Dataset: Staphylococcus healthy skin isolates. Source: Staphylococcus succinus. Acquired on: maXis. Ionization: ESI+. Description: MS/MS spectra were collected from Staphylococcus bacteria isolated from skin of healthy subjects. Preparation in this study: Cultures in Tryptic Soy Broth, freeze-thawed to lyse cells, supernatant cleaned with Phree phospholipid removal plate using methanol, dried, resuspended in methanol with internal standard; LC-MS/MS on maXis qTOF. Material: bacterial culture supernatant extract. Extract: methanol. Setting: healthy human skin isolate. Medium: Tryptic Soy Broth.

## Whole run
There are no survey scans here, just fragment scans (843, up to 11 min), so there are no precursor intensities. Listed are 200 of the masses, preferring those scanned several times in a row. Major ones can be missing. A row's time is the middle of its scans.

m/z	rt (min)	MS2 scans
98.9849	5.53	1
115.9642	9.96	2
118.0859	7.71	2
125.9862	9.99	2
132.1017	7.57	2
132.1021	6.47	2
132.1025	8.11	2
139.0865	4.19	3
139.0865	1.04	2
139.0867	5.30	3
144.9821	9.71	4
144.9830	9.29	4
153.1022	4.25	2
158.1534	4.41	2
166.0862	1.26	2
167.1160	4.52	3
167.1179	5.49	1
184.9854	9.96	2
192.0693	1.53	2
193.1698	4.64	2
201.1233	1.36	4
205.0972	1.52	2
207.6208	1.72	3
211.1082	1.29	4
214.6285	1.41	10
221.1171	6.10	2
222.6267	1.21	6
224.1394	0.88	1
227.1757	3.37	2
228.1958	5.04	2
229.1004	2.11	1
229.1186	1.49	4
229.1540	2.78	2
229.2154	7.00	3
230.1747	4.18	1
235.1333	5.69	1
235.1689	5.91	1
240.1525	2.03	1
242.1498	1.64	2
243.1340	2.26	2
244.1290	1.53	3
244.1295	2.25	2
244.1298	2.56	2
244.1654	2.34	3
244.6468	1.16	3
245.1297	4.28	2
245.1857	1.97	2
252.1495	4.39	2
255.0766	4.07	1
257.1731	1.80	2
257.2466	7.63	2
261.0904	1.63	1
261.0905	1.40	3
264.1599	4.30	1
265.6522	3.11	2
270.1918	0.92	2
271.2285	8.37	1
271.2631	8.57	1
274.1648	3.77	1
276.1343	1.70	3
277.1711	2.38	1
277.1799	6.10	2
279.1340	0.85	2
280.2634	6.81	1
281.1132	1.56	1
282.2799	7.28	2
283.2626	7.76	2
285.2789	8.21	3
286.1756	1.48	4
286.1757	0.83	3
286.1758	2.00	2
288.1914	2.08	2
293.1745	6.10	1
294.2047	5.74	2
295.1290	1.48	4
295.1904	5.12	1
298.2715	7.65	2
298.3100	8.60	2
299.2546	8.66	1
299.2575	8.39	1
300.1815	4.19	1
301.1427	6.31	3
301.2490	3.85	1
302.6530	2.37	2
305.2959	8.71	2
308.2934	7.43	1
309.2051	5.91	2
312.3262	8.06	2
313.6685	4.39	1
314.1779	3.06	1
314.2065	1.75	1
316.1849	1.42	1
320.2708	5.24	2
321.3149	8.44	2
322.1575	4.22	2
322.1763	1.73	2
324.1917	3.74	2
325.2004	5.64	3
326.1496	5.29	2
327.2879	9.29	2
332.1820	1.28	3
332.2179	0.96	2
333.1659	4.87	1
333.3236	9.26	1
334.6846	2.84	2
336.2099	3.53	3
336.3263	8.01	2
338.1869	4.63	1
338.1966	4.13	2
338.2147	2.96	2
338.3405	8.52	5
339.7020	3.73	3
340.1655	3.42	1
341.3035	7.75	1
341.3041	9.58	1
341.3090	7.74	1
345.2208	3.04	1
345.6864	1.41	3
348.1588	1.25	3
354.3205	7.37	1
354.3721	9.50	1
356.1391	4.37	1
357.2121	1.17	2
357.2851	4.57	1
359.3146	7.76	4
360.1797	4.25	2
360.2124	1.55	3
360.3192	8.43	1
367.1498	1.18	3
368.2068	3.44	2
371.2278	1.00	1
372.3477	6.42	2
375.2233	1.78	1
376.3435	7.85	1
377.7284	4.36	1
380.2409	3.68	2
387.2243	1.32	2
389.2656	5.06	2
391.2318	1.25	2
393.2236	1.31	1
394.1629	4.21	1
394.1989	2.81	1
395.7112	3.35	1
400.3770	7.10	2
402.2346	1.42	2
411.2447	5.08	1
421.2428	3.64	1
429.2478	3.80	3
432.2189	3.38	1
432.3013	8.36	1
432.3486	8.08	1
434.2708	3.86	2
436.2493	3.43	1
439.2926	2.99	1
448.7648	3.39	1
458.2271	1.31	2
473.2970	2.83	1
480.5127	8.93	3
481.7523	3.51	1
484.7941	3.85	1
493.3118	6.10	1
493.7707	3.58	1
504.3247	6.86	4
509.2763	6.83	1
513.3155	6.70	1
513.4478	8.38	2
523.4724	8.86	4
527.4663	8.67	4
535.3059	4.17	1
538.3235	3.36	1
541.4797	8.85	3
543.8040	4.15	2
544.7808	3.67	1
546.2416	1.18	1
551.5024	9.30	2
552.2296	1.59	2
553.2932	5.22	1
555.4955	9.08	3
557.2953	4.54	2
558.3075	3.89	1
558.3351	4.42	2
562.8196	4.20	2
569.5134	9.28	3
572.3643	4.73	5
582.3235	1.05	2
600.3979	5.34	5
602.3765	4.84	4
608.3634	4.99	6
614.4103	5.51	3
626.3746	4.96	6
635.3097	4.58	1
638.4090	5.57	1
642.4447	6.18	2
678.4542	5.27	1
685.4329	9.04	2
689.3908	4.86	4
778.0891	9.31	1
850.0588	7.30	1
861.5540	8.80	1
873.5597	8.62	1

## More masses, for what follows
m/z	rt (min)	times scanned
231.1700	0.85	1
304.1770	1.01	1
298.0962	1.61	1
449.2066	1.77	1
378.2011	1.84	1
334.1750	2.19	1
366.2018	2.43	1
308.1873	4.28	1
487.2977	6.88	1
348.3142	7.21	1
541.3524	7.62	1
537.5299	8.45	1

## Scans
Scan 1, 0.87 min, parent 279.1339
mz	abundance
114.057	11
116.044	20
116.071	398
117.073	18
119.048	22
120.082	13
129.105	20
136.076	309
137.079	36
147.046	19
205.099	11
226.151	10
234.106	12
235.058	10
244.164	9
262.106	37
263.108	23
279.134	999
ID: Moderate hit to tyrosyl-proline, NC(Cc1ccc(O)cc1)C(=O)N1CCCC1C(=O)O; C14H18N2O4 as [M+H]+. The formula is firmer than the structure. Belongs to Carboxylic acids and derivatives.
Peak assignments:
116.071 C5H10NO2+
119.048 C8H7O+
120.082 C8H10N+
136.076 C8H10NO+
147.046 C9H7O2+
262.106 C14H16NO4+ loss of NH3
279.134 precursor

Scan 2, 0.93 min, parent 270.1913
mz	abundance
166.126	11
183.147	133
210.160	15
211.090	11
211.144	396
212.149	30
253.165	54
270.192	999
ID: Tentatively cyclo(L-Leu-Arg), CC(C)CC1NC(=O)C(CCCNC(=N)N)NC1=O or a related isomer (C12H23N5O2, [M+H]+). Confidence 0.51. Likely class: Carboxylic acids and derivatives.
Peak assignments:
211.144 C11H19N2O2+ loss of CH5N3
253.165 C12H21N4O2+ loss of NH3
270.192 precursor
Possible structures for C12H23N5O2 [M+H]+ (probability):
cyclo(L-Leu-Arg), CC(C)CC1NC(=O)C(CCCNC(=N)N)NC1=O 36%
CCC(C)C1NC(=O)C(CCCNC(=N)N)NC1=O (in silico) 8%
not listed 56%

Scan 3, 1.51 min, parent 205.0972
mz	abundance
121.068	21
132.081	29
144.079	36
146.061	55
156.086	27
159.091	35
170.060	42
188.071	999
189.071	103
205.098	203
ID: Putatively Tryptophan (C11H12N2O2, [M+H]+): NC(Cc1c[nH]c2ccccc12)C(=O)O The spectrum does not separate it from O=C(O)CNCc1c[nH]c2ccccc12. Belongs to Organoheterocyclic compounds > Indoles and derivatives.
Peak assignments:
132.081 C9H10N+ loss of C2H3NO2
144.079 C10H10N+ loss of CH3NO2
146.061 C9H8NO+ loss of C2H5NO
159.091 C10H11N2+ loss of CH2O2
170.060 C11H8NO+ loss of H2O + NH3
188.071 C11H10NO2+ loss of NH3
205.098 precursor

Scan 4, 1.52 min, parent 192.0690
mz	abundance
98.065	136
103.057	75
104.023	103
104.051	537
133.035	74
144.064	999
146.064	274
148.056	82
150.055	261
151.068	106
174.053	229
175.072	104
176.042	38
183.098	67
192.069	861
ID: [M+H]+ of C7H13NO3S, probably N-acetyl-dl-methionine, CSCCC(NC(C)=O)C(=O)O. Confidence 0.88. Likely class: Carboxylic acids and derivatives.
Peak assignments:
103.057 C5H11S+ loss of C2H3NO3
144.064 C6H10NO3+ loss of CH4S
146.064 C6H12NOS+ loss of CH2O2
192.069 precursor
Possible structures for C7H13NO3S [M+H]+ (probability):
N-acetyl-dl-methionine, CSCCC(NC(C)=O)C(=O)O 88%
not listed 12%

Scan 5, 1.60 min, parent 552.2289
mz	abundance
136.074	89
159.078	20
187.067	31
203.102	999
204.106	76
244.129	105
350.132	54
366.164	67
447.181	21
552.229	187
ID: Tentatively CC(NC(=O)C(N)CC(=O)O)C(=O)NC(Cc1ccc(O)cc1)C(=O)N1CCCC1C(=O)NC(CO)C(=O)O or a related isomer (C24H33N5O10, [M+H]+). Confidence 0.53. Likely class: Polypeptides.
Peak assignments:
136.074 C8H10NO+
203.102 C8H15N2O4+
244.129 C10H18N3O4+
552.229 precursor

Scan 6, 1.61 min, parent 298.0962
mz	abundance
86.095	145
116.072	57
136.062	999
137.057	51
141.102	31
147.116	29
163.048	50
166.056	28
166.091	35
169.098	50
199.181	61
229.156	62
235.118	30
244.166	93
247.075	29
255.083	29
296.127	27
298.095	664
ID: [M+H]+ of C11H15N5O3S; best candidate, uncertain: 5'-methylthioadenosine, CSCC1OC(n2cnc3c(N)ncnc32)C(O)C1O. Confidence 0.57. Likely class: 5'-deoxyribonucleosides.
Peak assignments:
86.095 C5H12N+
116.072 C5H10NO2+
136.062 C5H6N5+
169.098 C8H13N2O2+
298.095 precursor
Possible structures for C11H15N5O3S [M+H]+ (probability):
5'-methylthioadenosine, CSCC1OC(n2cnc3c(N)ncnc32)C(O)C1O 57%
CSC1C(O)C(CO)OC1n1cnc2c(N)ncnc21 6%
not listed 37%

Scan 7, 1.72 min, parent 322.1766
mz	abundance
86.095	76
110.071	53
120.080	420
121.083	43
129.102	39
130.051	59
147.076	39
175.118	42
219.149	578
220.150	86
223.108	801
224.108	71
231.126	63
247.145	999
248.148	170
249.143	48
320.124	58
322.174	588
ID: [M+H]+ of C16H23N3O4; probably Val-Phe-Gly, CC(C)C(N)C(=O)NC(Cc1ccccc1)C(=O)NCC(=O)O or a near isomer. Confidence 0.75. Likely class: Polypeptides.
Peak assignments:
86.095 C5H12N+
110.071 C5H8N3+
120.080 C8H10N+
130.051 C5H8NO3+
219.149 C13H19N2O+
223.108 C11H15N2O3+ loss of C5H9NO
224.108 C15H14NO+
247.145 C14H19N2O2+ loss of C2H5NO2
322.174 precursor

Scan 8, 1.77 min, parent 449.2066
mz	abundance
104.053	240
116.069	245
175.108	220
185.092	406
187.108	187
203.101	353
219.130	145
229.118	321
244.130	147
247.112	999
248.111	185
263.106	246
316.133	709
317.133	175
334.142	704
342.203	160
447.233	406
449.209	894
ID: Tentatively CSCCC(NC(=O)C(NC(=O)C(N)C(C)O)C(C)O)C(=O)N1CCCC1C(=O)O or a related isomer (C18H32N4O7S, [M+H]+). Confidence 0.51. Likely class: Carboxylic acids and derivatives.
Peak assignments:
104.053 C4H10NS+
175.108 C7H15N2O3+
185.092 C8H13N2O3+
187.108 C8H15N2O3+
203.101 C8H15N2O4+
229.118 C10H17N2O4+
244.130 C10H18N3O4+
248.111 C10H18NO6+
263.106 C10H19N2O4S+
316.133 C13H22N3O4S+
449.209 precursor
Possible structures for C18H32N4O7S [M+H]+ (probability):
CSCCC(NC(=O)C(NC(=O)C(N)C(C)O)C(C)O)C(=O)N1CCCC1C(=O)O 38%
not listed 62%

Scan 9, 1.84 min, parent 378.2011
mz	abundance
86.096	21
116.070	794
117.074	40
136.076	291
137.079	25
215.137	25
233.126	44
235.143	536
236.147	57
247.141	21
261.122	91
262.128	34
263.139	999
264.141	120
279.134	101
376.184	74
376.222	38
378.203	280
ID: Tentatively Val-Tyr-Pro, CC(C)C(N)C(=O)NC(Cc1ccc(O)cc1)C(=O)N1CCCC1C(=O)O or a related isomer (C19H27N3O5, [M+H]+). Confidence 0.50. Likely class: Carboxylic acids and derivatives.
Peak assignments:
116.070 C5H10NO2+
136.076 C8H10NO+
233.126 C13H17N2O2+
235.143 C13H19N2O2+
261.122 C14H17N2O3+
263.139 C14H19N2O3+
279.134 C14H19N2O4+ loss of C5H9NO
378.203 precursor
Possible structures for C19H27N3O5 [M+H]+ (probability):
Val-Tyr-Pro, CC(C)C(N)C(=O)NC(Cc1ccc(O)cc1)C(=O)N1CCCC1C(=O)O 13%
Tyr-Val-Pro, CC(C)C(NC(=O)C(N)Cc1ccc(O)cc1)C(=O)N1CCCC1C(=O)O 4%
not listed 83%

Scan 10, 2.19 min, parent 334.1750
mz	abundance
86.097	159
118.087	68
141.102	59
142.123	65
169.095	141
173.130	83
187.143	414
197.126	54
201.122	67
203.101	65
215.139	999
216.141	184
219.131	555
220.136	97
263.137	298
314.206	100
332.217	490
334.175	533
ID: Tentatively Ala-Pro-Phe, CC(N)C(=O)N1CCCC1C(=O)NC(Cc1ccccc1)C(=O)O or a related isomer (C17H23N3O4, [M+H]+). Confidence 0.67.
Peak assignments:
86.097 C5H12N+
118.087 C5H12NO2+
141.102 C7H13N2O+
142.123 C8H16NO+
169.095 C8H13N2O2+
173.130 C8H17N2O2+
187.143 C9H19N2O2+
197.126 C10H17N2O2+
201.122 C9H17N2O3+
203.101 C8H15N2O4+
215.139 C10H19N2O3+
219.131 C9H19N2O4+
263.137 C14H19N2O3+ loss of C3H5NO
334.175 precursor

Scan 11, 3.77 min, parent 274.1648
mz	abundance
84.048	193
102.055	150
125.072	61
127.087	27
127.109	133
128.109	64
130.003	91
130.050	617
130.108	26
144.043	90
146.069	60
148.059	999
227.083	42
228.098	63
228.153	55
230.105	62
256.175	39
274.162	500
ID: [M+H]+ of C13H23NO5, probably Glu-C8:0, CCCCCCCC(=O)NC(CCC(=O)O)C(=O)O. Confidence 0.76. Likely class: Carboxylic acids and derivatives.
Peak assignments:
102.055 C4H8NO2+
130.050 C5H8NO3+
144.043 C9H6NO+
148.059 C5H10NO4+ from *NC(CCC(=O)O)C(=O)O
230.105 C10H16NO5+ loss of C3H8
274.162 precursor
Possible structures for C13H23NO5 [M+H]+ (probability):
Glu-C8:0, CCCCCCCC(=O)NC(CCC(=O)O)C(=O)O 76%
not listed 24%

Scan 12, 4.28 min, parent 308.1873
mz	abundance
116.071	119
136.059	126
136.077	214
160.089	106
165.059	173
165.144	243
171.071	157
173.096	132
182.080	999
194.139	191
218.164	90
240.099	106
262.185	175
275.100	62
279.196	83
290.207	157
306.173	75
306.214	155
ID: [M+H]+ of C17H25NO4; best candidate, uncertain: Tyr-C8:0, CCCCCCCC(=O)NC(Cc1ccc(O)cc1)C(=O)O. Confidence 0.56. Likely class: Carboxylic acids and derivatives.
Peak assignments:
116.071 C5H10NO2+
136.059 C4H10NO4+
173.096 C12H13O+
182.080 C9H12NO3+
194.139 C8H20NO4+
Possible structures for C17H25NO4 [M+H]+ (probability):
Tyr-C8:0, CCCCCCCC(=O)NC(Cc1ccc(O)cc1)C(=O)O 56%
not listed 44%

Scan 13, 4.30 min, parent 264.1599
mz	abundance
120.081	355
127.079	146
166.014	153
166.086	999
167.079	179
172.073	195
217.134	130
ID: [M+H]+ of C15H21NO3; best candidate, uncertain: Phe-C6:0, CCCCCC(=O)NC(Cc1ccccc1)C(=O)O. Confidence 0.57.
Peak assignments:
120.081 C8H10N+
166.086 C9H12NO2+ loss of C6H10O
Possible structures for C15H21NO3 [M+H]+ (probability):
Phe-C6:0, CCCCCC(=O)NC(Cc1ccccc1)C(=O)O 57%
2-(4-methylpentanoylamino)-3-phenylpropanoic acid, CC(C)CCC(=O)NC(Cc1ccccc1)C(=O)O 15%
not listed 28%

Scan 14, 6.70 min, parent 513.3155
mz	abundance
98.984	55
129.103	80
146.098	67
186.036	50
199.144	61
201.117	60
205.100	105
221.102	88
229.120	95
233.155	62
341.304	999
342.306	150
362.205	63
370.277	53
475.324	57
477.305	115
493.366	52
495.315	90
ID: Tentatively the lipid LPG 18:0 (C24H49O9P, [M+H]+). A better scan would help confirm this. Confidence 0.69.
Peak assignments:
98.984 H4O4P+
221.102 C9H17O6+
233.155 C15H21O2+
341.304 C21H41O3+

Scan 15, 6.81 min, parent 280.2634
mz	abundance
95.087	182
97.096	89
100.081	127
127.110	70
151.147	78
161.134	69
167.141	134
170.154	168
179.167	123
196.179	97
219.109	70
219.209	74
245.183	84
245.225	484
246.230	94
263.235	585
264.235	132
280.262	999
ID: Tentatively the lipid FA 18:2 amide (C18H33NO, [M+H]+). Confidence 0.57.
Peak assignments:
95.087 C7H11+
127.110 C8H15O+
151.147 C11H19+
167.141 C11H19O+
170.154 C10H20NO+
219.209 C16H27+ loss of C2H7NO
245.225 C18H29+ loss of H2O + NH3
263.235 C18H31O+ loss of NH3
280.262 precursor

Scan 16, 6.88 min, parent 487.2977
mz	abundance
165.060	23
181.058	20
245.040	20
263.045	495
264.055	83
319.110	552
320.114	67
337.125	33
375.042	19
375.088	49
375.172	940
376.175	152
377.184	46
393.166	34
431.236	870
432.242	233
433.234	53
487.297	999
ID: [M+H]+ of C29H43O4P; best candidate, uncertain: CC(C)(C)c1cc2c(c(C(C)(C)C)c1)OP(=O)(O)Oc1c(cc(C(C)(C)C)cc1C(C)(C)C)C2. Confidence 0.56. Likely class: Organic phosphoric acids and derivatives.
Peak assignments:
263.045 C13H12O4P+
319.110 C17H20O4P+
375.172 C21H28O4P+
377.184 C21H30O4P+
431.236 C25H36O4P+ loss of C4H8
487.297 precursor
Possible structures for C29H43O4P [M+H]+ (probability):
CC(C)(C)c1cc2c(c(C(C)(C)C)c1)OP(=O)(O)Oc1c(cc(C(C)(C)C)cc1C(C)(C)C)C2 56%
COP1(=O)Oc2c(cc(C(C)(C)C)cc2C(C)(C)C)-c2cc(C(C)(C)C)cc(C(C)(C)C)c2O1 3%
CC(C)(C)c1cc(C(C)(C)C)c2cc1Cc1cc(c(C(C)(C)C)cc1C(C)(C)C)OP(=O)(O)O2 3%
not listed 38%

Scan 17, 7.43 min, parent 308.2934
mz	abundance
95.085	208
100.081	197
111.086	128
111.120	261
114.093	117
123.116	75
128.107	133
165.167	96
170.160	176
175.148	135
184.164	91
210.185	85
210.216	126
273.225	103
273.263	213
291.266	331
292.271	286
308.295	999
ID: Probably FA 20:2 amide, C20H37NO, as [M+H]+. Much of the strong signal is not assigned to this ion.

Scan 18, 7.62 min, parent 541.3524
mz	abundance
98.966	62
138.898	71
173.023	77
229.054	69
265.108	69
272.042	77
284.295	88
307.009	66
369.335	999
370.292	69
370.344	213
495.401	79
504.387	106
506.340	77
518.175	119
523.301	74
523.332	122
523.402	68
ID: Probably LPG 20:0, C26H53O9P, as [M+H]+. Confidence 0.79.
Peak assignments:
265.108 C14H17O5+
369.335 C23H45O3+

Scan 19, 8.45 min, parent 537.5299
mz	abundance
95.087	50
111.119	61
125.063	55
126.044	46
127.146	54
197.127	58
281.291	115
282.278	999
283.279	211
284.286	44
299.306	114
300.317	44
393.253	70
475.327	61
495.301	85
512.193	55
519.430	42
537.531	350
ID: Tentatively N-[2-(hexadecanoylamino)ethyl]hexadecanamide, CCCCCCCCCCCCCCCC(=O)NCCNC(=O)CCCCCCCCCCCCCCC or a related isomer (C34H68N2O2, [M+H]+). Confidence 0.59. Likely class: Fatty Acyls. A better scan would help confirm this.
Peak assignments:
95.087 C7H11+
127.146 C9H19+
282.278 C18H36NO+
299.306 C18H39N2O+
537.531 precursor

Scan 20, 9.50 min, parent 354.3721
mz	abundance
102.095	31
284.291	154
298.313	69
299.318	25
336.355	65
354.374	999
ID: [M+H]+ of C23H47NO; probably amylamine-C18:0, CCCCCCCCCCCCCCCCCC(=O)NCCCCC or a near isomer. Confidence 0.82.
Peak assignments:
284.291 C18H38NO+ loss of C5H10
298.313 C19H40NO+ loss of C4H8
354.374 precursor
Possible structures for C23H47NO [M+H]+ (probability):
amylamine-C18:0, CCCCCCCCCCCCCCCCCC(=O)NCCCCC 29%
N-butylnonadecanamide, CCCCCCCCCCCCCCCCCCC(=O)NCCCC 8%
N-(3-methylbutyl)octadecanamide, CCCCCCCCCCCCCCCCCC(=O)NCCC(C)C 4%
not listed 59%

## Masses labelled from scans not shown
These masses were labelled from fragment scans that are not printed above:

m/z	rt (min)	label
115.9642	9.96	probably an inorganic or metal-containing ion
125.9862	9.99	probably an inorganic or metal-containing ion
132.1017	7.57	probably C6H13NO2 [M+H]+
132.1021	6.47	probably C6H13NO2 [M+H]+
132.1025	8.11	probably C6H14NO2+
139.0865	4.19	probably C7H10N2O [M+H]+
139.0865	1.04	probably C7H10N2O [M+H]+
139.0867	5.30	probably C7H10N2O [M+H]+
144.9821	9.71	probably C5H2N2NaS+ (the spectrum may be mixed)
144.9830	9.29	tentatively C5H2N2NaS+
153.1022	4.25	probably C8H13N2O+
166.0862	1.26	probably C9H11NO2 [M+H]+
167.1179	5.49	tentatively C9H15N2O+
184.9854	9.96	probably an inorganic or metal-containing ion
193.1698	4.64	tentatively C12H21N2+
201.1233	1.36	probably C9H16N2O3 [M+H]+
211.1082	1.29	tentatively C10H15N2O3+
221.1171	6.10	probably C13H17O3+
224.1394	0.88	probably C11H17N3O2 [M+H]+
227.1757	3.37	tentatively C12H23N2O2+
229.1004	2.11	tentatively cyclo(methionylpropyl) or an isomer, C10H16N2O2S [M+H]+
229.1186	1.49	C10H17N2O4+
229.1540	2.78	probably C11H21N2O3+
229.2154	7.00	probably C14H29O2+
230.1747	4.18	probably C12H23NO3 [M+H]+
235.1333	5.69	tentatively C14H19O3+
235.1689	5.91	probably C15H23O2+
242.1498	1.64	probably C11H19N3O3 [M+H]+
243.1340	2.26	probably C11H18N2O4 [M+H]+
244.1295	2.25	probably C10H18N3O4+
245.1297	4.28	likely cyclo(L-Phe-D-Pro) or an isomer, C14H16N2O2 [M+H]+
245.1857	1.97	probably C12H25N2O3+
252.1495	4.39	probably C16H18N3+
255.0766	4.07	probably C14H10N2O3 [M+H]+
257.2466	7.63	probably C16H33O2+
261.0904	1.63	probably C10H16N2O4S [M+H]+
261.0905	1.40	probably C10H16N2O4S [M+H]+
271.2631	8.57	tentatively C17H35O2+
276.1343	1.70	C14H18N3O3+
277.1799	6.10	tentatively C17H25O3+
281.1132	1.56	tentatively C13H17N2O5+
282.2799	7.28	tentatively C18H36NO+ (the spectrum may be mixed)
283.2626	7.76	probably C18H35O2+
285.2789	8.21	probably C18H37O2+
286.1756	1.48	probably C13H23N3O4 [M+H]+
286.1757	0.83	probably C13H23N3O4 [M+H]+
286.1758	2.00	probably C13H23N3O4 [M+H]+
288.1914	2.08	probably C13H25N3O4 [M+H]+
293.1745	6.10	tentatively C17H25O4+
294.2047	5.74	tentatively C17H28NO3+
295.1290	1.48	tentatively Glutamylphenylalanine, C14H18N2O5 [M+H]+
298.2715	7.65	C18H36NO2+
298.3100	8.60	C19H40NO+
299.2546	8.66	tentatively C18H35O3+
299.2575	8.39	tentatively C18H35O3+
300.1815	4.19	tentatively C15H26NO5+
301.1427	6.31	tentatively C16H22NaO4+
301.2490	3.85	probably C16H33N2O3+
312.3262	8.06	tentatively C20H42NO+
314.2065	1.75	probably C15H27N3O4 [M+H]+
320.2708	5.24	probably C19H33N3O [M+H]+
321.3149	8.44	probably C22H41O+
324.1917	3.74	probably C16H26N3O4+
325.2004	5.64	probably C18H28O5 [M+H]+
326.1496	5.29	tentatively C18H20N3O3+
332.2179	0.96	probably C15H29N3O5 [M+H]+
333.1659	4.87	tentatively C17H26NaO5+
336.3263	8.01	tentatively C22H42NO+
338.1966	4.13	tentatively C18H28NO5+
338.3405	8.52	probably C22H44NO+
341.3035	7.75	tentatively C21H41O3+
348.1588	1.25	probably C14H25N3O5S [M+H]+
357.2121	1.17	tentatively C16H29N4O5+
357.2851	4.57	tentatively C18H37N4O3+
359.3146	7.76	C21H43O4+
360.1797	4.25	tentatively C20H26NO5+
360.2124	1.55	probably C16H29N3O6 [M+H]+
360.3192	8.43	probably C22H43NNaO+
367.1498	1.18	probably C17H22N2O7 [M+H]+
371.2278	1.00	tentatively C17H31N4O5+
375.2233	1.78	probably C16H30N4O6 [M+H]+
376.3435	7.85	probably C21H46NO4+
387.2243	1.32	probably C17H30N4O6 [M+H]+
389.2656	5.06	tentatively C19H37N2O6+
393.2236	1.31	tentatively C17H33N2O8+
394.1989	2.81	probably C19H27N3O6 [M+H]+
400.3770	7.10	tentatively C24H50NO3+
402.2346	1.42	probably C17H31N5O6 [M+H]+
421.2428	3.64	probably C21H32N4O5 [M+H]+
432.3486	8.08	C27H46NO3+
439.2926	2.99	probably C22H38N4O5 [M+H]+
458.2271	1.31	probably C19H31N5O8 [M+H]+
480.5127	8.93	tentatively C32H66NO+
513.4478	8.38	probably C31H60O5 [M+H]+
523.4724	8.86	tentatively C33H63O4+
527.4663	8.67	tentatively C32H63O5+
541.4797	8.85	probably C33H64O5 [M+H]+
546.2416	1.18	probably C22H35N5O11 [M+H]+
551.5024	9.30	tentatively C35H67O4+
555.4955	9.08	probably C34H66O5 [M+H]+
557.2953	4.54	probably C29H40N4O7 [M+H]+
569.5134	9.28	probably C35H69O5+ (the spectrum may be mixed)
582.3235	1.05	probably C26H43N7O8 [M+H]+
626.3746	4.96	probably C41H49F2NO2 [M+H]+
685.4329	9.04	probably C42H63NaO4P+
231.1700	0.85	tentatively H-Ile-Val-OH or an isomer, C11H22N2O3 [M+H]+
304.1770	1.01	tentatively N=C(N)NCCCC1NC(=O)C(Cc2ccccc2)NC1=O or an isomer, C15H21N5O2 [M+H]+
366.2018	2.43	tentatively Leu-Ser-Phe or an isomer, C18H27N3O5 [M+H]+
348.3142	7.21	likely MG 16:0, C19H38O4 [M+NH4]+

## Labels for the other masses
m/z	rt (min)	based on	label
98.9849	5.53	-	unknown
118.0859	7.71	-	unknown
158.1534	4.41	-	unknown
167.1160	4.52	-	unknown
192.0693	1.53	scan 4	likely N-acetyl-dl-methionine, C7H13NO3S [M+H]+
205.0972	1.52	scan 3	putatively Tryptophan or an isomer, C11H12N2O2 [M+H]+
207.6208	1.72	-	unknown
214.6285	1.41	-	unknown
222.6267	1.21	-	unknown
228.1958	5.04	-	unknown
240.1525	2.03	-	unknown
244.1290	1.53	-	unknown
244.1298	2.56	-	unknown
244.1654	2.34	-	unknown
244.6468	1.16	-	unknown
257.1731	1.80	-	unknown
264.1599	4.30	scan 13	tentatively Phe-C6:0, C15H21NO3 [M+H]+
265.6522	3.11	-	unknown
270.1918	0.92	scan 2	tentatively cyclo(L-Leu-Arg) or an isomer, C12H23N5O2 [M+H]+
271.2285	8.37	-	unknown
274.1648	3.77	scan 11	likely Glu-C8:0, C13H23NO5 [M+H]+
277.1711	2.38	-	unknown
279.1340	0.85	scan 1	tentatively tyrosyl-proline or an isomer, C14H18N2O4 [M+H]+
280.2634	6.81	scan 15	tentatively FA 18:2 amide, C18H33NO [M+H]+
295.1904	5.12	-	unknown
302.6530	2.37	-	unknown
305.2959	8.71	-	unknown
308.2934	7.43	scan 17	likely FA 20:2 amide, C20H37NO [M+H]+ (the spectrum may be mixed)
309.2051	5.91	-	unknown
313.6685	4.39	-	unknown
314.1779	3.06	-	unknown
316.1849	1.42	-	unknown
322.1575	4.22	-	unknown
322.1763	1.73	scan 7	likely Val-Phe-Gly or an isomer, C16H23N3O4 [M+H]+
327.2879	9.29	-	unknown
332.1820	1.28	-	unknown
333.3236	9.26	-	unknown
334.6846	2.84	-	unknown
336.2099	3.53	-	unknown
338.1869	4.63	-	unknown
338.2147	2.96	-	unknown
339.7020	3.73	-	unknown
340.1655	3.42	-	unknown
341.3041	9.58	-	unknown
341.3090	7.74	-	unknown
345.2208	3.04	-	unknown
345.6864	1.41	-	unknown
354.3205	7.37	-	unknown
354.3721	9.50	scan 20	likely amylamine-C18:0 or an isomer, C23H47NO [M+H]+
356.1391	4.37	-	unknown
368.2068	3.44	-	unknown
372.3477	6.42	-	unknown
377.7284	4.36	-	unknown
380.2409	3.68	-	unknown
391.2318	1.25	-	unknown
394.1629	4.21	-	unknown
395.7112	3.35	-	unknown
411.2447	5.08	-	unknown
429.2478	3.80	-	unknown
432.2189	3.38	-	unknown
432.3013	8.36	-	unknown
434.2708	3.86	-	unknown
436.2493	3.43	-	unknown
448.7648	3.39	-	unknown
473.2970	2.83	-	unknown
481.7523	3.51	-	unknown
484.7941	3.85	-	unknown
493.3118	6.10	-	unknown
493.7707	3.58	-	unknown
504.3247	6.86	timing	probably [M+NH4]+ of the molecule that gives 487.2977 (C29H43O4P), usually a lab contaminant
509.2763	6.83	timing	probably [M+Na]+ of the molecule that gives 487.2977 (C29H43O4P), usually a lab contaminant
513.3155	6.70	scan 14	tentatively LPG 18:0, C24H49O9P [M+H]+
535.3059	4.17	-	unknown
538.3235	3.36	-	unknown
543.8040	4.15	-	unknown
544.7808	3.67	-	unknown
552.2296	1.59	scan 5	tentatively CC(NC(=O)C(N)CC(=O)O)C(=O)NC(Cc1ccc(O)cc1)C(=O)N1CCCC1C(=O)NC(CO)C(=O)O or an isomer, C24H33N5O10 [M+H]+
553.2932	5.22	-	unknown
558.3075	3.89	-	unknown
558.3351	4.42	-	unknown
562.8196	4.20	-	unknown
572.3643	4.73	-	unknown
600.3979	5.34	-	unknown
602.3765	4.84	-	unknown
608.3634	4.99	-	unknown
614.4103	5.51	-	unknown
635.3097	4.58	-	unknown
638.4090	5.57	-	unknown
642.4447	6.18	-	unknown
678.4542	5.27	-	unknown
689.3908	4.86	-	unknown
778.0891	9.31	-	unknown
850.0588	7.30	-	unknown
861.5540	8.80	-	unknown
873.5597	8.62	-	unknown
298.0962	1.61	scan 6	tentatively 5'-methylthioadenosine, C11H15N5O3S [M+H]+
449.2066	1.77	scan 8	tentatively CSCCC(NC(=O)C(NC(=O)C(N)C(C)O)C(C)O)C(=O)N1CCCC1C(=O)O or an isomer, C18H32N4O7S [M+H]+
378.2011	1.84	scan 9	tentatively Val-Tyr-Pro or an isomer, C19H27N3O5 [M+H]+
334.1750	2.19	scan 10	tentatively Ala-Pro-Phe or an isomer, C17H23N3O4 [M+H]+
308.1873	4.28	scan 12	tentatively Tyr-C8:0, C17H25NO4 [M+H]+
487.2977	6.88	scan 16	tentatively CC(C)(C)c1cc2c(c(C(C)(C)C)c1)OP(=O)(O)Oc1c(cc(C(C)(C)C)cc1C(C)(C)C)C2, C29H43O4P [M+H]+, usually a lab contaminant
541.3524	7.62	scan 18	likely LPG 20:0, C26H53O9P [M+H]+
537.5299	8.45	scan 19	tentatively N-[2-(hexadecanoylamino)ethyl]hexadecanamide or an isomer, C34H68N2O2 [M+H]+, usually a lab contaminant

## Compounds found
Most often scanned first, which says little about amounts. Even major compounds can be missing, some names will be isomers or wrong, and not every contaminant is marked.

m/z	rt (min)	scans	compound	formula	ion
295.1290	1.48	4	tentatively Glutamylphenylalanine	C14H18N2O5	[M+H]+
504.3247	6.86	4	tentatively CC(C)(C)c1cc2c(c(C(C)(C)C)c1)OP(=O)(O)Oc1c(cc(C(C)(C)C)cc1C(C)(C)C)C2, usually a lab contaminant	C29H43O4P	probably [M+NH4]+
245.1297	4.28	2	likely cyclo(L-Phe-D-Pro) or an isomer	C14H16N2O2	[M+H]+
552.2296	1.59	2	tentatively CC(NC(=O)C(N)CC(=O)O)C(=O)NC(Cc1ccc(O)cc1)C(=O)N1CCCC1C(=O)NC(CO)C(=O)O or an isomer	C24H33N5O10	[M+H]+
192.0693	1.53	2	likely N-acetyl-dl-methionine	C7H13NO3S	[M+H]+
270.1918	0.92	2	tentatively cyclo(L-Leu-Arg) or an isomer	C12H23N5O2	[M+H]+
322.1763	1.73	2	likely Val-Phe-Gly or an isomer	C16H23N3O4	[M+H]+
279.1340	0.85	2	tentatively tyrosyl-proline or an isomer	C14H18N2O4	[M+H]+
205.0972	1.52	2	putatively Tryptophan or an isomer	C11H12N2O2	[M+H]+
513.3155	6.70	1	tentatively LPG 18:0	C24H49O9P	[M+H]+
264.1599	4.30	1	tentatively Phe-C6:0	C15H21NO3	[M+H]+
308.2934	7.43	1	likely FA 20:2 amide (the spectrum may be mixed)	C20H37NO	[M+H]+
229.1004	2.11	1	tentatively cyclo(methionylpropyl) or an isomer	C10H16N2O2S	[M+H]+
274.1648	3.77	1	likely Glu-C8:0	C13H23NO5	[M+H]+
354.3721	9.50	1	likely amylamine-C18:0 or an isomer	C23H47NO	[M+H]+
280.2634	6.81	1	tentatively FA 18:2 amide	C18H33NO	[M+H]+
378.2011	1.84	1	tentatively Val-Tyr-Pro or an isomer	C19H27N3O5	[M+H]+
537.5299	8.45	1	tentatively N-[2-(hexadecanoylamino)ethyl]hexadecanamide or an isomer, usually a lab contaminant	C34H68N2O2	[M+H]+
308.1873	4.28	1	tentatively Tyr-C8:0	C17H25NO4	[M+H]+
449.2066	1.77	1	tentatively CSCCC(NC(=O)C(NC(=O)C(N)C(C)O)C(C)O)C(=O)N1CCCC1C(=O)O or an isomer	C18H32N4O7S	[M+H]+
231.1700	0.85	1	tentatively H-Ile-Val-OH or an isomer	C11H22N2O3	[M+H]+
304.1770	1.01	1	tentatively N=C(N)NCCCC1NC(=O)C(Cc2ccccc2)NC1=O or an isomer	C15H21N5O2	[M+H]+
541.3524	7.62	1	likely LPG 20:0	C26H53O9P	[M+H]+
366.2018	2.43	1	tentatively Leu-Ser-Phe or an isomer	C18H27N3O5	[M+H]+
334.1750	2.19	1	tentatively Ala-Pro-Phe or an isomer	C17H23N3O4	[M+H]+
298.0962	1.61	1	tentatively 5'-methylthioadenosine	C11H15N5O3S	[M+H]+
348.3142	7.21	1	likely MG 16:0	C19H38O4	[M+NH4]+